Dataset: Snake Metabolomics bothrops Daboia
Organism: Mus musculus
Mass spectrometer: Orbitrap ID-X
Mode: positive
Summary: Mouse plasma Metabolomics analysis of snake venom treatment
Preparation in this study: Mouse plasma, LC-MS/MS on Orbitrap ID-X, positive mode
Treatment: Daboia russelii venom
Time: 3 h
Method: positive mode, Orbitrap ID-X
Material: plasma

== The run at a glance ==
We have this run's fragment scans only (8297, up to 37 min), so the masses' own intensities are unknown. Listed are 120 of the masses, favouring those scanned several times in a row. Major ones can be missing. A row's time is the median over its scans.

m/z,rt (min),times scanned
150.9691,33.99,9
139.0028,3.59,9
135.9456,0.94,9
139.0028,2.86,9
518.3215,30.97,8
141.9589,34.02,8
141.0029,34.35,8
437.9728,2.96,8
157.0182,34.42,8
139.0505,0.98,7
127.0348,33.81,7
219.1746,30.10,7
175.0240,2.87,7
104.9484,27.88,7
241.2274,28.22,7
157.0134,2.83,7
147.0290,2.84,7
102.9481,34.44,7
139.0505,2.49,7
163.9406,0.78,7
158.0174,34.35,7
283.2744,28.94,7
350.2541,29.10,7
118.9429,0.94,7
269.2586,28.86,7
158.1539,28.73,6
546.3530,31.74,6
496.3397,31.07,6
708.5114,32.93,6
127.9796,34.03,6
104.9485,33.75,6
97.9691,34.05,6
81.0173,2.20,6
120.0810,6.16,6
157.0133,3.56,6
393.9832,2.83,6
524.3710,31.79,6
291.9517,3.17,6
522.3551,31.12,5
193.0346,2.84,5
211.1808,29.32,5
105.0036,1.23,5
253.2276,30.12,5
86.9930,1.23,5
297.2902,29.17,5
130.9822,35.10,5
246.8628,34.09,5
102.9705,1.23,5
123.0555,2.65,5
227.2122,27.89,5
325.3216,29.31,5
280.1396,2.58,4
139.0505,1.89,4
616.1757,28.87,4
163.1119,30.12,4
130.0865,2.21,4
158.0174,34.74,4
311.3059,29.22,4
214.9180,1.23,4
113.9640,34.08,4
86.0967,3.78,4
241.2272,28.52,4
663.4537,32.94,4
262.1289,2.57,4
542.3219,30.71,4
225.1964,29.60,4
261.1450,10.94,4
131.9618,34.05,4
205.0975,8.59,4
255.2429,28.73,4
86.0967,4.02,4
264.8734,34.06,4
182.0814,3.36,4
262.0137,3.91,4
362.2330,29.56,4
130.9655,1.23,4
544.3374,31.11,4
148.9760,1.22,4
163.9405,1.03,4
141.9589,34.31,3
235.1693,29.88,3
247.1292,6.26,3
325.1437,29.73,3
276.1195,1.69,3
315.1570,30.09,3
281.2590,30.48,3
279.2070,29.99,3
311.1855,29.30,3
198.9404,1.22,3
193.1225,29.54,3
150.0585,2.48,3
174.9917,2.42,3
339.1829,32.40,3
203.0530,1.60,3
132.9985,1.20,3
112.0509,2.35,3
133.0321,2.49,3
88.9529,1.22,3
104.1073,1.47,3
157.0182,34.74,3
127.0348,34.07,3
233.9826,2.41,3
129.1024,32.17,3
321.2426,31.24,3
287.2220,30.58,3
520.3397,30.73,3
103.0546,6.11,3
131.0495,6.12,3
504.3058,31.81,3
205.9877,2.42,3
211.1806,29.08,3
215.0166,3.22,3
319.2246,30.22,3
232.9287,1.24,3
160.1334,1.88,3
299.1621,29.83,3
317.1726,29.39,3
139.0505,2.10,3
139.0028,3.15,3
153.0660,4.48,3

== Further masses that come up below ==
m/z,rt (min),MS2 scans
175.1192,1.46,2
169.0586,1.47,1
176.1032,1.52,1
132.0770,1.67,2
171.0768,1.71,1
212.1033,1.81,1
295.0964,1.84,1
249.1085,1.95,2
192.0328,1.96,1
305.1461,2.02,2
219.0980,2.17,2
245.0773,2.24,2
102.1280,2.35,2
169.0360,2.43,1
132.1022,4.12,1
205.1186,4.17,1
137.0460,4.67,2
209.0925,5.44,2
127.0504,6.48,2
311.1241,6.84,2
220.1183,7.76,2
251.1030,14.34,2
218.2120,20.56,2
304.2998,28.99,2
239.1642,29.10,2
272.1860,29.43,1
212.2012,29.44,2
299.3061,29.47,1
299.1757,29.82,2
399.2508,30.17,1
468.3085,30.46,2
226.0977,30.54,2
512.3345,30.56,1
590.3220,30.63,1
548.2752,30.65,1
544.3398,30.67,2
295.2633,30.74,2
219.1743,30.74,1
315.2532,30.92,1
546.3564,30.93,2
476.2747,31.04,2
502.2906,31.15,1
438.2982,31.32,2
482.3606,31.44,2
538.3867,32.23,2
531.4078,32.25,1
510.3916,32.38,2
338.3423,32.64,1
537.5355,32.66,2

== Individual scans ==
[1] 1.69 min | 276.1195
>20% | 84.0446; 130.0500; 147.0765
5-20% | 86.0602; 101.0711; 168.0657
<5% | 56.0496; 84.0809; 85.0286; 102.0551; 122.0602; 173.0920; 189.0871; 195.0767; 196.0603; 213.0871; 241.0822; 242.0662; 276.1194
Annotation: C10H17N3O6, seen as [M+H]+. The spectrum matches gamma-Glutamylglutamine, NC(=O)CCC(NC(=O)CCC(N)C(=O)O)C(=O)O (MSI level 2). Alternative with the same formula: Glu-Gln (NC(=O)CCC(NC(=O)C(N)CCC(=O)O)C(=O)O). (Organic acids and derivatives / Carboxylic acids and derivatives).
Fragment ions:
84.0446: C4H6NO+
101.0711: C4H9N2O+
130.0500: C5H8NO3+
147.0765: C5H11N2O3+
168.0657: C8H10NO3+
196.0603: C9H10NO4+
241.0822: C10H13N2O5+ loss of H2O + NH3
276.1194: C10H18N3O6+ (precursor)

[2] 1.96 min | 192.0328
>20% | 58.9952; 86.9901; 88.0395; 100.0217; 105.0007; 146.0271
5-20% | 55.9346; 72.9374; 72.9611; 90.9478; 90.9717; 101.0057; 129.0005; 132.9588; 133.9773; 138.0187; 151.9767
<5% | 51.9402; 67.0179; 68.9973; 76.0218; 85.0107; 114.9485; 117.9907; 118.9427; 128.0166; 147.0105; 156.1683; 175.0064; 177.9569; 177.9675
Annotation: Tentatively 2-methyl-1,3-thiazolidine-2,4-dicarboxylic acid, CC1(C(=O)O)NC(C(=O)O)CS1 (C6H9NO4S, [M+H]+). Estimated probability 0.59. Likely class: Carboxylic acids and derivatives.
Candidates for C6H9NO4S [M+H]+, with the chance of each:
0.59 2-methyl-1,3-thiazolidine-2,4-dicarboxylic acid, CC1(C(=O)O)NC(C(=O)O)CS1
0.06 2-(carboxymethyl)-1,3-thiazolidine-4-carboxylic acid, O=C(O)CC1NC(C(=O)O)CS1
0.06 thiomorpholine-3,5-dicarboxylic acid, O=C(O)C1CSCC(C(=O)O)N1
0.05 thiomorpholine-2,5-dicarboxylic acid, O=C(O)C1CSC(C(=O)O)CN1
0.04 2-methyl-1,3-thiazolidine-2,5-dicarboxylic acid, CC1(C(=O)O)NCC(C(=O)O)S1
0.20 none of these
Fragment ions:
58.9952: C2H3S+
86.9901: C3H3OS+
88.0395: C3H6NO2+
100.0217: C4H6NS+ loss of C2H4O4
101.0057: C4H5OS+ loss of C2H5NO3
105.0007: C3H5O2S+ loss of C3H5NO2
129.0005: C5H5O2S+ loss of CH5NO2
132.9588: C3HO4S+ loss of C3H9N
138.0187: C6H4NO3+
146.0271: C5H8NO2S+ loss of CH2O2

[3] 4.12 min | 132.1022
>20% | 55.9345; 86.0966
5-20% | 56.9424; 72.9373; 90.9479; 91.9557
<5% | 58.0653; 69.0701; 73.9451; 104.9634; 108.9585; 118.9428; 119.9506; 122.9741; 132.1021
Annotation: Tentatively Isoleucine, CCC(C)C(N)C(=O)O or a related isomer (C6H13NO2, [M+H]+). Estimated probability 0.60.
Fragment ions:
69.0701: C5H9+ loss of CH5NO2
86.0966: C5H12N+ loss of CH2O2
132.1021: C6H14NO2+ (precursor)

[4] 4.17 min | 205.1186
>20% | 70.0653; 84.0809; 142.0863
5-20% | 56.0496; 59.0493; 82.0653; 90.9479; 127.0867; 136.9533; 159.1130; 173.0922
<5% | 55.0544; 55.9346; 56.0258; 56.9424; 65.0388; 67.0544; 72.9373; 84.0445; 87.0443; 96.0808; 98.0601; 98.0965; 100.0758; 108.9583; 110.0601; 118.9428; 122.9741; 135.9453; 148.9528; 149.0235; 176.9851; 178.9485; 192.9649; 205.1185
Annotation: Tentatively N6-(Methoxycarbonyl)-lysine, COC(=O)NCCCCC(N)C(=O)O (C8H16N2O4, [M+H]+). Estimated probability 0.63. Likely class: Carboxylic acids and derivatives.
Candidates for C8H16N2O4 [M+H]+, with the chance of each:
0.63 N6-(Methoxycarbonyl)-lysine, COC(=O)NCCCCC(N)C(=O)O
0.37 none of these
Fragment ions:
56.0496: C3H6N+
59.0493: C3H7O+
70.0653: C4H8N+
82.0653: C5H8N+
84.0809: C5H10N+
100.0758: C5H10NO+
110.0601: C6H8NO+
127.0867: C6H11N2O+ loss of C2H6O3
142.0863: C7H12NO2+ loss of CH5NO2
159.1130: C7H15N2O2+ loss of CH2O2
173.0922: C7H13N2O3+ loss of CH4O
205.1185: C8H17N2O4+ (precursor)

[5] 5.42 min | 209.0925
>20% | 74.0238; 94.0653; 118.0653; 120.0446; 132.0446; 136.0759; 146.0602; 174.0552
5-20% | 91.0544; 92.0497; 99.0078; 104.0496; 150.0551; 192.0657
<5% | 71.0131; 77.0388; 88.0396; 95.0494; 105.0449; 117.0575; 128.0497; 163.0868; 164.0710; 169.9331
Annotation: [M+H]+, C10H12N2O3, O=C(CC(N)C(=O)O)c1ccccc1N, Kynurenine [level 2] No standard was run, so an isomer is possible.
Fragment ions:
74.0238: C2H4NO2+
77.0388: C6H5+ phenyl
91.0544: C7H7+
92.0497: C6H6N+ (piece *c1ccccc1N)
94.0653: C6H8N+ (piece *c1ccccc1N)
99.0078: C4H3O3+
104.0496: C7H6N+
118.0653: C8H8N+ loss of C2H5NO3
120.0446: C7H6NO+ (piece *C(=O)c1ccccc1N)
128.0497: C9H6N+
132.0446: C8H6NO+ loss of C2H7NO2
136.0759: C8H10NO+ (piece *CC(=O)c1ccccc1N)
146.0602: C9H8NO+ loss of CH5NO2
150.0551: C8H8NO2+ loss of C2H5NO
164.0710: C9H10NO2+ loss of CH3NO
174.0552: C10H8NO2+ loss of H2O + NH3
192.0657: C10H10NO3+ loss of NH3

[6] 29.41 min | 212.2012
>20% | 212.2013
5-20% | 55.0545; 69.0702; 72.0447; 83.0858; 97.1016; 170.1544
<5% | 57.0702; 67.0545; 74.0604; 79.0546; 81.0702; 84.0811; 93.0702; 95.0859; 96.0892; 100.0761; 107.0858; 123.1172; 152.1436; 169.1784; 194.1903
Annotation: N-Ethyl-4-menthane-3-carboxamide, C13H25NO, [M+H]+, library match (level 2). SMILES CCNC(=O)C1CC(C)CCC1C(C)C.
Fragment ions:
55.0545: C4H7+
57.0702: C4H9+
67.0545: C5H7+
69.0702: C5H9+
72.0447: C3H6NO+
74.0604: C3H8NO+
79.0546: C6H7+
81.0702: C6H9+
83.0858: C6H11+
84.0811: C5H10N+
93.0702: C7H9+
95.0859: C7H11+
97.1016: C7H13+
100.0761: C5H10NO+
107.0858: C8H11+
123.1172: C9H15+ loss of C4H11NO
152.1436: C10H18N+ loss of C3H8O
170.1544: C10H20NO+ loss of C3H6
194.1903: C13H24N+ loss of H2O
212.2013: C13H26NO+ (precursor)

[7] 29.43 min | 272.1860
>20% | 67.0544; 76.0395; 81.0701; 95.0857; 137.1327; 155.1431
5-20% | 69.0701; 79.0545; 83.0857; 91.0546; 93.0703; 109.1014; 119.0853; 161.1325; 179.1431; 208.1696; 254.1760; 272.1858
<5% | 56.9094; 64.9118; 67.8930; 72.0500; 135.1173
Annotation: Tentatively the lipid FA 12:1;O amide of glycine (C14H25NO4, [M+H]+). Estimated probability 0.65.
Fragment ions:
67.0544: C5H7+
69.0701: C5H9+
76.0395: C2H6NO2+
79.0545: C6H7+
81.0701: C6H9+
83.0857: C6H11+
91.0546: C7H7+
93.0703: C7H9+
95.0857: C7H11+
109.1014: C8H13+
119.0853: C9H11+
135.1173: C10H15+
137.1327: C10H17+
155.1431: C10H19O+
161.1325: C12H17+
179.1431: C12H19O+ loss of C2H7NO3
208.1696: C13H22NO+ loss of CH2O2 + H2O
254.1760: C14H24NO3+ loss of H2O
272.1858: C14H26NO4+ (precursor)

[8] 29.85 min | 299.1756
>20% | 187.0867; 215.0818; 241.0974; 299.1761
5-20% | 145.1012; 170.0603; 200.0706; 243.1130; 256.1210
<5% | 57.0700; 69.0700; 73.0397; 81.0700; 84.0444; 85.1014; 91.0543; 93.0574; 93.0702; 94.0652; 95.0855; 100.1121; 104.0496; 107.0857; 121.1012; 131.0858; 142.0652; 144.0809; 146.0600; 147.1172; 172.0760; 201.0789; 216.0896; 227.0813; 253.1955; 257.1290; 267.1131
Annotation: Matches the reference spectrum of 6PPD-quinone. Formula C18H22N2O2, ion [M+H]+, structure c1cccc(NC2=CC(=O)C(NC(C)CC(C)C)=CC2=O)c1. Regioisomers cannot be ruled out by MS2.
Fragment ions:
57.0700: C4H9+ (piece *CC(C)C)
94.0652: C6H8N+
170.0603: C11H8NO+
172.0760: C11H10NO+
187.0867: C11H11N2O+
200.0706: C12H10NO2+ loss of C6H13N
215.0818: C12H11N2O2+ loss of C6H12
241.0974: C14H13N2O2+ (piece *C(C)NC1=CC(=O)C(Nc2ccccc2)=CC1=O)
243.1130: C14H15N2O2+ (piece *C(C)NC1=CC(=O)C(Nc2ccccc2)=CC1=O)
256.1210: C15H16N2O2+•
257.1290: C15H17N2O2+ loss of C3H6
299.1761: C18H23N2O2+ (precursor)

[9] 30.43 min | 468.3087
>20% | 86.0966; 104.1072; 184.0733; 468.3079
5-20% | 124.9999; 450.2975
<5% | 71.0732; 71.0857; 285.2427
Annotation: Lipid: LPC 14:0 (C22H46NO7P, [M+H]+). The spectrum gives chain length, not branching or attachment site.
Fragment ions:
86.0966: C5H12N+
104.1072: C5H14NO+
124.9999: C2H6O4P+
184.0733: C5H15NO4P+
450.2975: C22H45NO6P+ loss of H2O
468.3079: C22H47NO7P+ (precursor)

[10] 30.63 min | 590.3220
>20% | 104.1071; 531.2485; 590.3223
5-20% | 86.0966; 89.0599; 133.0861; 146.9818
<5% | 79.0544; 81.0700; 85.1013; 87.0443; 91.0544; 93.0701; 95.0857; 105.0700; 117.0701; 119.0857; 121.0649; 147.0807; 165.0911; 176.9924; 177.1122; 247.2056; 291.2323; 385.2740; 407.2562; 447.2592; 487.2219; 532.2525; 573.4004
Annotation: Tentatively the lipid LPC 22:6 (C30H50NO7P, [M+Na]+). Estimated probability 0.63.
Fragment ions:
86.0966: C5H12N+
104.1071: C5H14NO+
146.9818: C2H5NaO4P+
291.2323: C19H31O2+
531.2485: C27H41NaO7P+ loss of C3H9N
590.3223: C30H50NNaO7P+ (precursor)

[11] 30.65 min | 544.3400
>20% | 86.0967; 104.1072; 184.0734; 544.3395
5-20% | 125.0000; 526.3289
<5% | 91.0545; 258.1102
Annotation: lysophosphatidylcholine; LPC 20:4; C28H50NO7P; [M+H]+.
Fragment ions:
86.0967: C5H12N+
104.1072: C5H14NO+
125.0000: C2H6O4P+
184.0734: C5H15NO4P+
526.3289: C28H49NO6P+ loss of H2O
544.3395: C28H51NO7P+ (precursor)

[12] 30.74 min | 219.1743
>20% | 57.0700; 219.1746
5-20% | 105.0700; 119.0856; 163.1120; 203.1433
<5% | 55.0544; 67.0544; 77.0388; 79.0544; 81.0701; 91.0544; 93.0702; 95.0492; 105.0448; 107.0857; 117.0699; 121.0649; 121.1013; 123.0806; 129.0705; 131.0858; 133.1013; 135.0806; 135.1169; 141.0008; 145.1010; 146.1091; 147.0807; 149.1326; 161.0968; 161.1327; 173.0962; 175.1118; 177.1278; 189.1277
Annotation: Tentatively 3,5-Di-tert-butyl-4-hydroxybenzyl alcohol, CC(C)(C)c1cc(CO)cc(C(C)(C)C)c1O (C15H24O2, [M+H-H2O]+). Estimated probability 0.53. Likely class: Benzene and substituted derivatives.
Candidates, with the chance of each:
0.53 3,5-Di-tert-butyl-4-hydroxybenzyl alcohol, CC(C)(C)c1cc(CO)cc(C(C)(C)C)c1O as [M+H-H2O]+
0.05 C=C1C=C(C(C)(C)C)C(=O)C(C(C)(C)C)=C1 as [M+H]+
0.42 none of these
Fragment ions:
57.0700: C4H9+
91.0544: C7H7+
95.0492: C6H7O+
105.0700: C8H9+
119.0856: C9H11+
121.1013: C9H13+ loss of C6H10O
123.0806: C8H11O+ loss of C7H12
131.0858: C10H11+ loss of C5H12O
133.1013: C10H13+ loss of C5H10O
135.0806: C9H11O+ loss of C6H12
135.1169: C10H15+ loss of C5H8O
161.1327: C12H17+ loss of C3H6O
163.1120: C11H15O+ loss of C4H8
177.1278: C12H17O+ loss of C3H6
189.1277: C13H17O+ loss of C2H6
203.1433: C14H19O+ loss of CH4
219.1746: C15H23O+ (precursor)

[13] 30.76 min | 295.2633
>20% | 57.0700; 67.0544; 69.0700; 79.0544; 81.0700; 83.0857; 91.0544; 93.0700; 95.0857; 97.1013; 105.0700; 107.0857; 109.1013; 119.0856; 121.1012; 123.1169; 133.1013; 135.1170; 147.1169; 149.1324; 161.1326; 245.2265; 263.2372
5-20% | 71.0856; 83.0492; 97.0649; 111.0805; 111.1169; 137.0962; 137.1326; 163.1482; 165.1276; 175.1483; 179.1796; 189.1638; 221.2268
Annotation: Tentatively the lipid FA 18:1;O methyl ester (C19H36O3, [M+H-H2O]+). Estimated probability 0.66.
Fragment ions:
57.0700: C4H9+
67.0544: C5H7+
69.0700: C5H9+
71.0856: C5H11+
79.0544: C6H7+
81.0700: C6H9+
83.0492: C5H7O+
83.0857: C6H11+
91.0544: C7H7+
93.0700: C7H9+
95.0857: C7H11+
97.0649: C6H9O+
97.1013: C7H13+
105.0700: C8H9+
107.0857: C8H11+
109.1013: C8H13+
111.0805: C7H11O+
111.1169: C8H15+
119.0856: C9H11+
121.1012: C9H13+
123.1169: C9H15+
133.1013: C10H13+
135.1170: C10H15+
137.0962: C9H13O+
137.1326: C10H17+
147.1169: C11H15+
149.1324: C11H17+
161.1326: C12H17+
163.1482: C12H19+
165.1276: C11H17O+
179.1796: C13H23+
221.2268: C16H29+ loss of C3H6O2
245.2265: C18H29+
263.2372: C18H31O+ loss of CH4O

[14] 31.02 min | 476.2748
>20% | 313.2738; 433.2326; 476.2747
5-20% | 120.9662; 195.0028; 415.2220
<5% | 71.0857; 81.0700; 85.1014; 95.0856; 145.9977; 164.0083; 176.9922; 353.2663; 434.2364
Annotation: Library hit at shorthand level: LPE 16:0 | C21H44NO7P | [M+Na]+.
Fragment ions:
85.1014: C6H13+
95.0856: C7H11+
145.9977: C2H6NNaO3P+
164.0083: C2H8NNaO4P+
176.9922: C3H7NaO5P+
195.0028: C3H9NaO6P+
313.2738: C19H37O3+
353.2663: C19H38NaO4+
415.2220: C19H37NaO6P+ loss of C2H7NO
433.2326: C19H39NaO7P+ loss of C2H5N
476.2747: C21H44NNaO7P+ (precursor)

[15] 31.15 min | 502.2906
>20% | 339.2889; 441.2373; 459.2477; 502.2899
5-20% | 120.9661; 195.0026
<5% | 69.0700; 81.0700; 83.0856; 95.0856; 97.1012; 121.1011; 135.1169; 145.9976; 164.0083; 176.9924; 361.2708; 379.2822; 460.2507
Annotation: [M+Na]+ of LPE 18:1, C23H46NO7P; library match, given at the level the spectrum supports.
Fragment ions:
145.9976: C2H6NNaO3P+
164.0083: C2H8NNaO4P+
176.9924: C3H7NaO5P+
195.0026: C3H9NaO6P+
361.2708: C21H38NaO3+
379.2822: C21H40NaO4+
441.2373: C21H39NaO6P+ loss of C2H7NO
459.2477: C21H41NaO7P+ loss of C2H5N
502.2899: C23H46NNaO7P+ (precursor)

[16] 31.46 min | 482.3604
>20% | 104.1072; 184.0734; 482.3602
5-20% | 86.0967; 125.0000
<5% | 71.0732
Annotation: Probably LPC O-16:0, C24H52NO6P, as [M+H]+. Estimated probability 0.84.
Fragment ions:
86.0967: C5H12N+
104.1072: C5H14NO+
125.0000: C2H6O4P+
184.0734: C5H15NO4P+
482.3602: C24H53NO6P+ (precursor)

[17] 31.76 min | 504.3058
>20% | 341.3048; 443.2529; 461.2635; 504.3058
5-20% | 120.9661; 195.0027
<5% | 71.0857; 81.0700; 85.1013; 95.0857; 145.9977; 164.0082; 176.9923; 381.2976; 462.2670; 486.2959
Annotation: C23H48NO7P, seen as [M+Na]+: LPE 18:0. Belongs to lysophosphatidylethanolamine.
Fragment ions:
145.9977: C2H6NNaO3P+
164.0082: C2H8NNaO4P+
176.9923: C3H7NaO5P+
195.0027: C3H9NaO6P+
341.3048: C21H41O3+
381.2976: C21H42NaO4+
443.2529: C21H41NaO6P+ loss of C2H7NO
461.2635: C21H43NaO7P+ loss of C2H5N
504.3058: C23H48NNaO7P+ (precursor)

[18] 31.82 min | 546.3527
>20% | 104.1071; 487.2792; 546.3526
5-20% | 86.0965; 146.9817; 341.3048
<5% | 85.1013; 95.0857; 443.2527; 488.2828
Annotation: LPC 18:0, C26H54NO7P, [M+Na]+ (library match). The spectrum gives chain length, not branching or attachment site. (lysophosphatidylcholine).
Fragment ions:
85.1013: C6H13+
86.0965: C5H12N+
95.0857: C7H11+
104.1071: C5H14NO+
146.9817: C2H5NaO4P+
341.3048: C21H41O3+
443.2527: C21H41NaO6P+
487.2792: C23H45NaO7P+ loss of C3H9N
546.3526: C26H54NNaO7P+ (precursor)

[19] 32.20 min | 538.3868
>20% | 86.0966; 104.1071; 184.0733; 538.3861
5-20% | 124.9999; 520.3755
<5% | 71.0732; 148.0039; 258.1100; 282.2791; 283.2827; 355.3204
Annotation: [M+H]+ of LPC 19:0, C27H56NO7P (rule-based lipid annotation). Branching and the place of the chain on the backbone are not determined.
Fragment ions:
86.0966: C5H12N+
104.1071: C5H14NO+
124.9999: C2H6O4P+
184.0733: C5H15NO4P+
520.3755: C27H55NO6P+ loss of H2O
538.3861: C27H57NO7P+ (precursor)

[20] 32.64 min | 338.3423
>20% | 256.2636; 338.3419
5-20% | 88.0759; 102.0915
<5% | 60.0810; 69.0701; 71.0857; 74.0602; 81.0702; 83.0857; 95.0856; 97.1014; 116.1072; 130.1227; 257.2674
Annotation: [M+H]+ of C22H43NO; probably N-cyclohexylhexadecanamide, CCCCCCCCCCCCCCCC(=O)NC1CCCCC1 or a near isomer. Estimated probability 0.74. Likely class: Fatty Acyls.
Fragment ions:
83.0857: C6H11+
88.0759: C4H10NO+
102.0915: C5H12NO+
256.2636: C16H34NO+ loss of C6H10
338.3419: C22H44NO+ (precursor)

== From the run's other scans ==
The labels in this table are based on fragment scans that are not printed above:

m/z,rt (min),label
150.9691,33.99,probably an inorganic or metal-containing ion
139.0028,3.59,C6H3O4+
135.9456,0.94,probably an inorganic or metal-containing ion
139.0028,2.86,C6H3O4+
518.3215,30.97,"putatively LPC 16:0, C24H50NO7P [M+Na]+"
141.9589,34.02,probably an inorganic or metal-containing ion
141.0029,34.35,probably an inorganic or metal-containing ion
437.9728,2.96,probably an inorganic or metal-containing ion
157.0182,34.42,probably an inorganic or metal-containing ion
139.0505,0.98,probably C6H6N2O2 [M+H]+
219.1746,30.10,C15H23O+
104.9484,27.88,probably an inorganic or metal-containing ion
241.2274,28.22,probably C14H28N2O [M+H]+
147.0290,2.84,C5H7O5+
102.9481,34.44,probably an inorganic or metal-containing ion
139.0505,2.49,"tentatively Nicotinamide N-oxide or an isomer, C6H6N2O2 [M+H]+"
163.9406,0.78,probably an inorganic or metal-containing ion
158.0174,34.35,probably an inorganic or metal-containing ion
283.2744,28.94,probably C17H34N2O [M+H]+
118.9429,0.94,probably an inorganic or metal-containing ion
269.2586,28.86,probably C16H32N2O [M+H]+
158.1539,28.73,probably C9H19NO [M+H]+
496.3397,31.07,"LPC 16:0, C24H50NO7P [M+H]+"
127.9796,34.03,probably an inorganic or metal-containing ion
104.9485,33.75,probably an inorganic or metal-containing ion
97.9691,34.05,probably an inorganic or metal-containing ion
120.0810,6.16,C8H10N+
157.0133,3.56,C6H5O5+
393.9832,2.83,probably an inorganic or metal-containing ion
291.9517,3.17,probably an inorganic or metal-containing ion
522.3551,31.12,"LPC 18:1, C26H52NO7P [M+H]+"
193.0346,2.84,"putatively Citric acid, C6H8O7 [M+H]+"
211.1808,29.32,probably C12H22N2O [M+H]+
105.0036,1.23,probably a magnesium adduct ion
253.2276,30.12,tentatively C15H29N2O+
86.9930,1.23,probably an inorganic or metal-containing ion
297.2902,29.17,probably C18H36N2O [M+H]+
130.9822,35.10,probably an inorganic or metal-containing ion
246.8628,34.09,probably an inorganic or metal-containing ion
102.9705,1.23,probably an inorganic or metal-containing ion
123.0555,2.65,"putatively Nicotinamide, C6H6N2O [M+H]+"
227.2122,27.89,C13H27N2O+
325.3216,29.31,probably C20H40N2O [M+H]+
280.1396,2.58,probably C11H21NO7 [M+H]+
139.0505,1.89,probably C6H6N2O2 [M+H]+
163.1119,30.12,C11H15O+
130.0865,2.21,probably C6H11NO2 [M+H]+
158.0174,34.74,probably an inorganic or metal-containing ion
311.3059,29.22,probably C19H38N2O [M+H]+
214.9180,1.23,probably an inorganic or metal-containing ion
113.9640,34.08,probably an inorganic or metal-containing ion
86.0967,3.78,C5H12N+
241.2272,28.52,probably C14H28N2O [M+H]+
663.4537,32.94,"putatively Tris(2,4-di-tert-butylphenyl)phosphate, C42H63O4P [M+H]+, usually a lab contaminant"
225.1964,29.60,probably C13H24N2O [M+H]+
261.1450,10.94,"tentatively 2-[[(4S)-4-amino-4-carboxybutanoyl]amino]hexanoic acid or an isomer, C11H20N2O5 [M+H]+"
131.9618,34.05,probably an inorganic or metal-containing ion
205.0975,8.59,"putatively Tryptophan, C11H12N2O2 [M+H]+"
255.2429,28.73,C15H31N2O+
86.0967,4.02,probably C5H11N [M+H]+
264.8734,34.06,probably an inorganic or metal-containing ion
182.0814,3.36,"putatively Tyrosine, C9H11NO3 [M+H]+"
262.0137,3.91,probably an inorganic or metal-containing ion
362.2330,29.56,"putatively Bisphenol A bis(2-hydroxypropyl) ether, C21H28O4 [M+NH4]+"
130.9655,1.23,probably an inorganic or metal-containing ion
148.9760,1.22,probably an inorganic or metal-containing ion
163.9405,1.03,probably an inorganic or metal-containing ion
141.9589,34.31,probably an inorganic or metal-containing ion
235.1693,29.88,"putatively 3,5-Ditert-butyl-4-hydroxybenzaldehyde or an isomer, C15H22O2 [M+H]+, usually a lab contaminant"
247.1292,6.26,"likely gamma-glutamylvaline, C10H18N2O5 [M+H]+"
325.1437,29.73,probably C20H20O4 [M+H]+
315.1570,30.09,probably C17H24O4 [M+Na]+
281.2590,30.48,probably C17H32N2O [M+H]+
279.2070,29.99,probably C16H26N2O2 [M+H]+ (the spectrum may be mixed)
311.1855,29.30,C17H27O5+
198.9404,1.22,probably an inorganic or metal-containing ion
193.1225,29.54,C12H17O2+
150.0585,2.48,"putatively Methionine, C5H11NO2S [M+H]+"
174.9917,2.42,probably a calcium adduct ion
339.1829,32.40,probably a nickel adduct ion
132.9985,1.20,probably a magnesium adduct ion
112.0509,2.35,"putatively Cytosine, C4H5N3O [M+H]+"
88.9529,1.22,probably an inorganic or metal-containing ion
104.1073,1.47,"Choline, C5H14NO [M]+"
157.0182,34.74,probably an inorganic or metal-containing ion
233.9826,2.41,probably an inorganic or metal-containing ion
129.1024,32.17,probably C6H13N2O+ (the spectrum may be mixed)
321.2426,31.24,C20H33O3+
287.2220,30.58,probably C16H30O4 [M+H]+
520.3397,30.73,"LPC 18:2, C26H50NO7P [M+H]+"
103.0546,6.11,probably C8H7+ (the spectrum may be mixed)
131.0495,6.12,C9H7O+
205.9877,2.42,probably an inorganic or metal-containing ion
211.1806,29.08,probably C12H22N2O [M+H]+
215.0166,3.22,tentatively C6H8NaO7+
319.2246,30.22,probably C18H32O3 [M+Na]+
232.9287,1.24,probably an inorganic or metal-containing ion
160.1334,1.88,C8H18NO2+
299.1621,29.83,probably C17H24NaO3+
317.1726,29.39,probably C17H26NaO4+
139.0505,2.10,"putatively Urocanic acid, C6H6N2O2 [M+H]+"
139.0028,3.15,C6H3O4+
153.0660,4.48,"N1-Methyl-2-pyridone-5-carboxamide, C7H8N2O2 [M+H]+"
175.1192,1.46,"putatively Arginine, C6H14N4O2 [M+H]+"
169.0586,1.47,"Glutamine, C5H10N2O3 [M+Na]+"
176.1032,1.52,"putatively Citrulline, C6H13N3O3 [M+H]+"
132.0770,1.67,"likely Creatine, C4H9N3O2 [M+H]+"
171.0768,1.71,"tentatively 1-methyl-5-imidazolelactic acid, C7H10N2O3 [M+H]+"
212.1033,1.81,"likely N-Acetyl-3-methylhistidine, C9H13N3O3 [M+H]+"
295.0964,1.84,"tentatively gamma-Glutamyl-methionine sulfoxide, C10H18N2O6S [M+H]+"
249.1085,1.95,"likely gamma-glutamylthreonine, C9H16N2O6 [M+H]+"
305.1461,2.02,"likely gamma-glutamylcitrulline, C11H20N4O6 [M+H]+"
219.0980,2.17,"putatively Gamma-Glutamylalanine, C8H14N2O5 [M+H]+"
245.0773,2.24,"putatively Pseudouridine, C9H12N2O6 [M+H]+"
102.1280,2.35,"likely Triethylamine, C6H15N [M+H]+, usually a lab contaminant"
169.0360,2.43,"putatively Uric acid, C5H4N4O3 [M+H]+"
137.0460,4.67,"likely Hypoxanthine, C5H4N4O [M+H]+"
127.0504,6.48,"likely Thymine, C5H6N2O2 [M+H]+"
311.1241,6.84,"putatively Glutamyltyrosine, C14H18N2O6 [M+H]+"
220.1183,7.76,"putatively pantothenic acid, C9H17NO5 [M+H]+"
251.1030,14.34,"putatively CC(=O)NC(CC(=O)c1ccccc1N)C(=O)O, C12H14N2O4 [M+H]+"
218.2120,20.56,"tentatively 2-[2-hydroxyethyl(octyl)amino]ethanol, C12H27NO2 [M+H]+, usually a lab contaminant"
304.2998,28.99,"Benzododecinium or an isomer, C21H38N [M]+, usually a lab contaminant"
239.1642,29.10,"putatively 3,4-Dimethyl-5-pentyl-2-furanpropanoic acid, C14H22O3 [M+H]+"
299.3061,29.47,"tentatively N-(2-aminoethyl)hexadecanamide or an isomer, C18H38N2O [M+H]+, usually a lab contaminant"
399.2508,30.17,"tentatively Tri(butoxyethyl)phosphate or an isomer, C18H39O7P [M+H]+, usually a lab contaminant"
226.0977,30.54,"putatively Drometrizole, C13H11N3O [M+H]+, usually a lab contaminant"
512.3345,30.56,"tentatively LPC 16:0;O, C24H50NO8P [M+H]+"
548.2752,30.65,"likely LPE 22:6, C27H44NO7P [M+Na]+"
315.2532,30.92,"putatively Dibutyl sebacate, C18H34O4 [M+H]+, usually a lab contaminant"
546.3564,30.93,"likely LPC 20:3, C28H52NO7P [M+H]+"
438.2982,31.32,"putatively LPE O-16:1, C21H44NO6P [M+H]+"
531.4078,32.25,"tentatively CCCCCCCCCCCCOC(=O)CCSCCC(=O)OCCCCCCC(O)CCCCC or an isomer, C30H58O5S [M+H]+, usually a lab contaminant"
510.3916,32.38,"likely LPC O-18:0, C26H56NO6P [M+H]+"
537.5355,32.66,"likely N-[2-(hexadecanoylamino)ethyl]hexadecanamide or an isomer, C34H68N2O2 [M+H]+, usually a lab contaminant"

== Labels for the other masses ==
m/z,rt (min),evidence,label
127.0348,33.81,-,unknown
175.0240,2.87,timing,probably [M+H-H2O]+ of the molecule that gives 193.0346 (putatively Citric acid)
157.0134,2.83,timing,probably [M+H-2H2O]+ of the molecule that gives 193.0346 (putatively Citric acid)
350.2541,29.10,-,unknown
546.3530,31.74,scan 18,"putatively LPC 18:0, C26H54NO7P [M+Na]+"
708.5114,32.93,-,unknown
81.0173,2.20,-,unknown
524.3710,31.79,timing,probably [M+H]+ of the molecule that gives 546.3530 (putatively LPC 18:0)
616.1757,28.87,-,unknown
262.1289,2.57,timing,probably [M+H-H2O]+ of the molecule that gives 280.1396 (C11H21NO7)
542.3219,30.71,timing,probably [M+Na]+ of the molecule that gives 520.3397 (LPC 18:2)
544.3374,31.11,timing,probably [M+Na]+ of the molecule that gives 522.3551 (LPC 18:1)
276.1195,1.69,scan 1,"putatively gamma-Glutamylglutamine or an isomer, C10H17N3O6 [M+H]+"
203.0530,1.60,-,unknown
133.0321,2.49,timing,probably [M+H-NH3]+ of the molecule that gives 150.0585 (putatively Methionine)
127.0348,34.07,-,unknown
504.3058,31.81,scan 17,"putatively LPE 18:0, C23H48NO7P [M+Na]+"
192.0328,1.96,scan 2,"tentatively 2-methyl-1,3-thiazolidine-2,4-dicarboxylic acid, C6H9NO4S [M+H]+"
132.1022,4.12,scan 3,"tentatively Isoleucine or an isomer, C6H13NO2 [M+H]+"
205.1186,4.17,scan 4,"tentatively N6-(Methoxycarbonyl)-lysine, C8H16N2O4 [M+H]+"
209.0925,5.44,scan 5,"putatively Kynurenine, C10H12N2O3 [M+H]+"
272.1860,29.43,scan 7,"tentatively FA 12:1;O amide of glycine, C14H25NO4 [M+H]+"
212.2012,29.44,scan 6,"putatively N-Ethyl-4-menthane-3-carboxamide, C13H25NO [M+H]+"
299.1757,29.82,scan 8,"putatively 6PPD-quinone, C18H22N2O2 [M+H]+, usually a lab contaminant"
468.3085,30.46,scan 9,"LPC 14:0, C22H46NO7P [M+H]+"
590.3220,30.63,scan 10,"tentatively LPC 22:6, C30H50NO7P [M+Na]+"
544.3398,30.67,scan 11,"LPC 20:4, C28H50NO7P [M+H]+"
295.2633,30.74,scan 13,"tentatively FA 18:1;O methyl ester, C19H36O3 [M+H-H2O]+"
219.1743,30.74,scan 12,"tentatively 3,5-Di-tert-butyl-4-hydroxybenzyl alcohol, C15H24O2 [M+H-H2O]+, usually a lab contaminant"
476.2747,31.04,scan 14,"putatively LPE 16:0, C21H44NO7P [M+Na]+"
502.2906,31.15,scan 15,"putatively LPE 18:1, C23H46NO7P [M+Na]+"
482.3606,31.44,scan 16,"likely LPC O-16:0, C24H52NO6P [M+H]+"
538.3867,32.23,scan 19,"LPC 19:0, C27H56NO7P [M+H]+"
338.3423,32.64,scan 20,"likely N-cyclohexylhexadecanamide or an isomer, C22H43NO [M+H]+, usually a lab contaminant"

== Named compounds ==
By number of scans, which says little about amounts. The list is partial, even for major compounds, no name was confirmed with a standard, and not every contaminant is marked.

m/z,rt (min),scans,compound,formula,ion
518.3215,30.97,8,putatively LPC 16:0,C24H50NO7P,[M+Na]+
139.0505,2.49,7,tentatively Nicotinamide N-oxide or an isomer,C6H6N2O2,[M+H]+
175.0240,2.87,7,putatively Citric acid,C6H8O7,probably [M+H-H2O]+
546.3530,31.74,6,putatively LPC 18:0,C26H54NO7P,[M+Na]+
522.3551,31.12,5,LPC 18:1,C26H52NO7P,[M+H]+
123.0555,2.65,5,putatively Nicotinamide,C6H6N2O,[M+H]+
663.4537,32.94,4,"putatively Tris(2,4-di-tert-butylphenyl)phosphate, usually a lab contaminant",C42H63O4P,[M+H]+
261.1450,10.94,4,tentatively 2-[[(4S)-4-amino-4-carboxybutanoyl]amino]hexanoic acid or an isomer,C11H20N2O5,[M+H]+
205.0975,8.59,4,putatively Tryptophan,C11H12N2O2,[M+H]+
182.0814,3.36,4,putatively Tyrosine,C9H11NO3,[M+H]+
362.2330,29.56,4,putatively Bisphenol A bis(2-hydroxypropyl) ether,C21H28O4,[M+NH4]+
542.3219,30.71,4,LPC 18:2,C26H50NO7P,probably [M+Na]+
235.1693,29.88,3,"putatively 3,5-Ditert-butyl-4-hydroxybenzaldehyde or an isomer, usually a lab contaminant",C15H22O2,[M+H]+
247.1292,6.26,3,likely gamma-glutamylvaline,C10H18N2O5,[M+H]+
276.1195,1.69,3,putatively gamma-Glutamylglutamine or an isomer,C10H17N3O6,[M+H]+
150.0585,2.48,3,putatively Methionine,C5H11NO2S,[M+H]+
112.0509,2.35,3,putatively Cytosine,C4H5N3O,[M+H]+
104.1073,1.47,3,Choline,C5H14NO,[M]+
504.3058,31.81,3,putatively LPE 18:0,C23H48NO7P,[M+Na]+
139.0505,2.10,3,putatively Urocanic acid,C6H6N2O2,[M+H]+
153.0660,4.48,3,N1-Methyl-2-pyridone-5-carboxamide,C7H8N2O2,[M+H]+
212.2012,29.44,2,putatively N-Ethyl-4-menthane-3-carboxamide,C13H25NO,[M+H]+
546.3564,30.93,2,likely LPC 20:3,C28H52NO7P,[M+H]+
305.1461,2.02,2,likely gamma-glutamylcitrulline,C11H20N4O6,[M+H]+
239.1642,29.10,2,"putatively 3,4-Dimethyl-5-pentyl-2-furanpropanoic acid",C14H22O3,[M+H]+
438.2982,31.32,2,putatively LPE O-16:1,C21H44NO6P,[M+H]+
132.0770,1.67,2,likely Creatine,C4H9N3O2,[M+H]+
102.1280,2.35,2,"likely Triethylamine, usually a lab contaminant",C6H15N,[M+H]+
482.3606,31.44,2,likely LPC O-16:0,C24H52NO6P,[M+H]+
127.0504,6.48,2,likely Thymine,C5H6N2O2,[M+H]+
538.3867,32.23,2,LPC 19:0,C27H56NO7P,[M+H]+
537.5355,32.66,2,"likely N-[2-(hexadecanoylamino)ethyl]hexadecanamide or an isomer, usually a lab contaminant",C34H68N2O2,[M+H]+
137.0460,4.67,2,likely Hypoxanthine,C5H4N4O,[M+H]+
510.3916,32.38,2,likely LPC O-18:0,C26H56NO6P,[M+H]+
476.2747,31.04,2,putatively LPE 16:0,C21H44NO7P,[M+Na]+
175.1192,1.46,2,putatively Arginine,C6H14N4O2,[M+H]+
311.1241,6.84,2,putatively Glutamyltyrosine,C14H18N2O6,[M+H]+
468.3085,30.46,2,LPC 14:0,C22H46NO7P,[M+H]+
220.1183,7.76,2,putatively pantothenic acid,C9H17NO5,[M+H]+
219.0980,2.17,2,putatively Gamma-Glutamylalanine,C8H14N2O5,[M+H]+
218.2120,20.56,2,"tentatively 2-[2-hydroxyethyl(octyl)amino]ethanol, usually a lab contaminant",C12H27NO2,[M+H]+
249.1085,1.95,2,likely gamma-glutamylthreonine,C9H16N2O6,[M+H]+
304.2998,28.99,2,"Benzododecinium or an isomer, usually a lab contaminant",C21H38N,[M]+
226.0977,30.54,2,"putatively Drometrizole, usually a lab contaminant",C13H11N3O,[M+H]+
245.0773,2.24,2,putatively Pseudouridine,C9H12N2O6,[M+H]+
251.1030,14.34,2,putatively CC(=O)NC(CC(=O)c1ccccc1N)C(=O)O,C12H14N2O4,[M+H]+
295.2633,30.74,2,tentatively FA 18:1;O methyl ester,C19H36O3,[M+H-H2O]+
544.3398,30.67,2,LPC 20:4,C28H50NO7P,[M+H]+
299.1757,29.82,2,"putatively 6PPD-quinone, usually a lab contaminant",C18H22N2O2,[M+H]+
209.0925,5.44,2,putatively Kynurenine,C10H12N2O3,[M+H]+
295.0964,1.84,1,tentatively gamma-Glutamyl-methionine sulfoxide,C10H18N2O6S,[M+H]+
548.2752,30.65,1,likely LPE 22:6,C27H44NO7P,[M+Na]+
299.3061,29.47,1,"tentatively N-(2-aminoethyl)hexadecanamide or an isomer, usually a lab contaminant",C18H38N2O,[M+H]+
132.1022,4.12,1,tentatively Isoleucine or an isomer,C6H13NO2,[M+H]+
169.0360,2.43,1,putatively Uric acid,C5H4N4O3,[M+H]+
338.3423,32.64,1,"likely N-cyclohexylhexadecanamide or an isomer, usually a lab contaminant",C22H43NO,[M+H]+
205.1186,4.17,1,tentatively N6-(Methoxycarbonyl)-lysine,C8H16N2O4,[M+H]+
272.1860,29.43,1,tentatively FA 12:1;O amide of glycine,C14H25NO4,[M+H]+
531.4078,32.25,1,"tentatively CCCCCCCCCCCCOC(=O)CCSCCC(=O)OCCCCCCC(O)CCCCC or an isomer, usually a lab contaminant",C30H58O5S,[M+H]+
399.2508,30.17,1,"tentatively Tri(butoxyethyl)phosphate or an isomer, usually a lab contaminant",C18H39O7P,[M+H]+
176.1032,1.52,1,putatively Citrulline,C6H13N3O3,[M+H]+
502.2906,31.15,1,putatively LPE 18:1,C23H46NO7P,[M+Na]+
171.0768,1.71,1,tentatively 1-methyl-5-imidazolelactic acid,C7H10N2O3,[M+H]+
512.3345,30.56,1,tentatively LPC 16:0;O,C24H50NO8P,[M+H]+
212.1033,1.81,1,likely N-Acetyl-3-methylhistidine,C9H13N3O3,[M+H]+
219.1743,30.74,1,"tentatively 3,5-Di-tert-butyl-4-hydroxybenzyl alcohol, usually a lab contaminant",C15H24O2,[M+H-H2O]+
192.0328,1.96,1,"tentatively 2-methyl-1,3-thiazolidine-2,4-dicarboxylic acid",C6H9NO4S,[M+H]+
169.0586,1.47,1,Glutamine,C5H10N2O3,[M+Na]+
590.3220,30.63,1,tentatively LPC 22:6,C30H50NO7P,[M+Na]+
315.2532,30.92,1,"putatively Dibutyl sebacate, usually a lab contaminant",C18H34O4,[M+H]+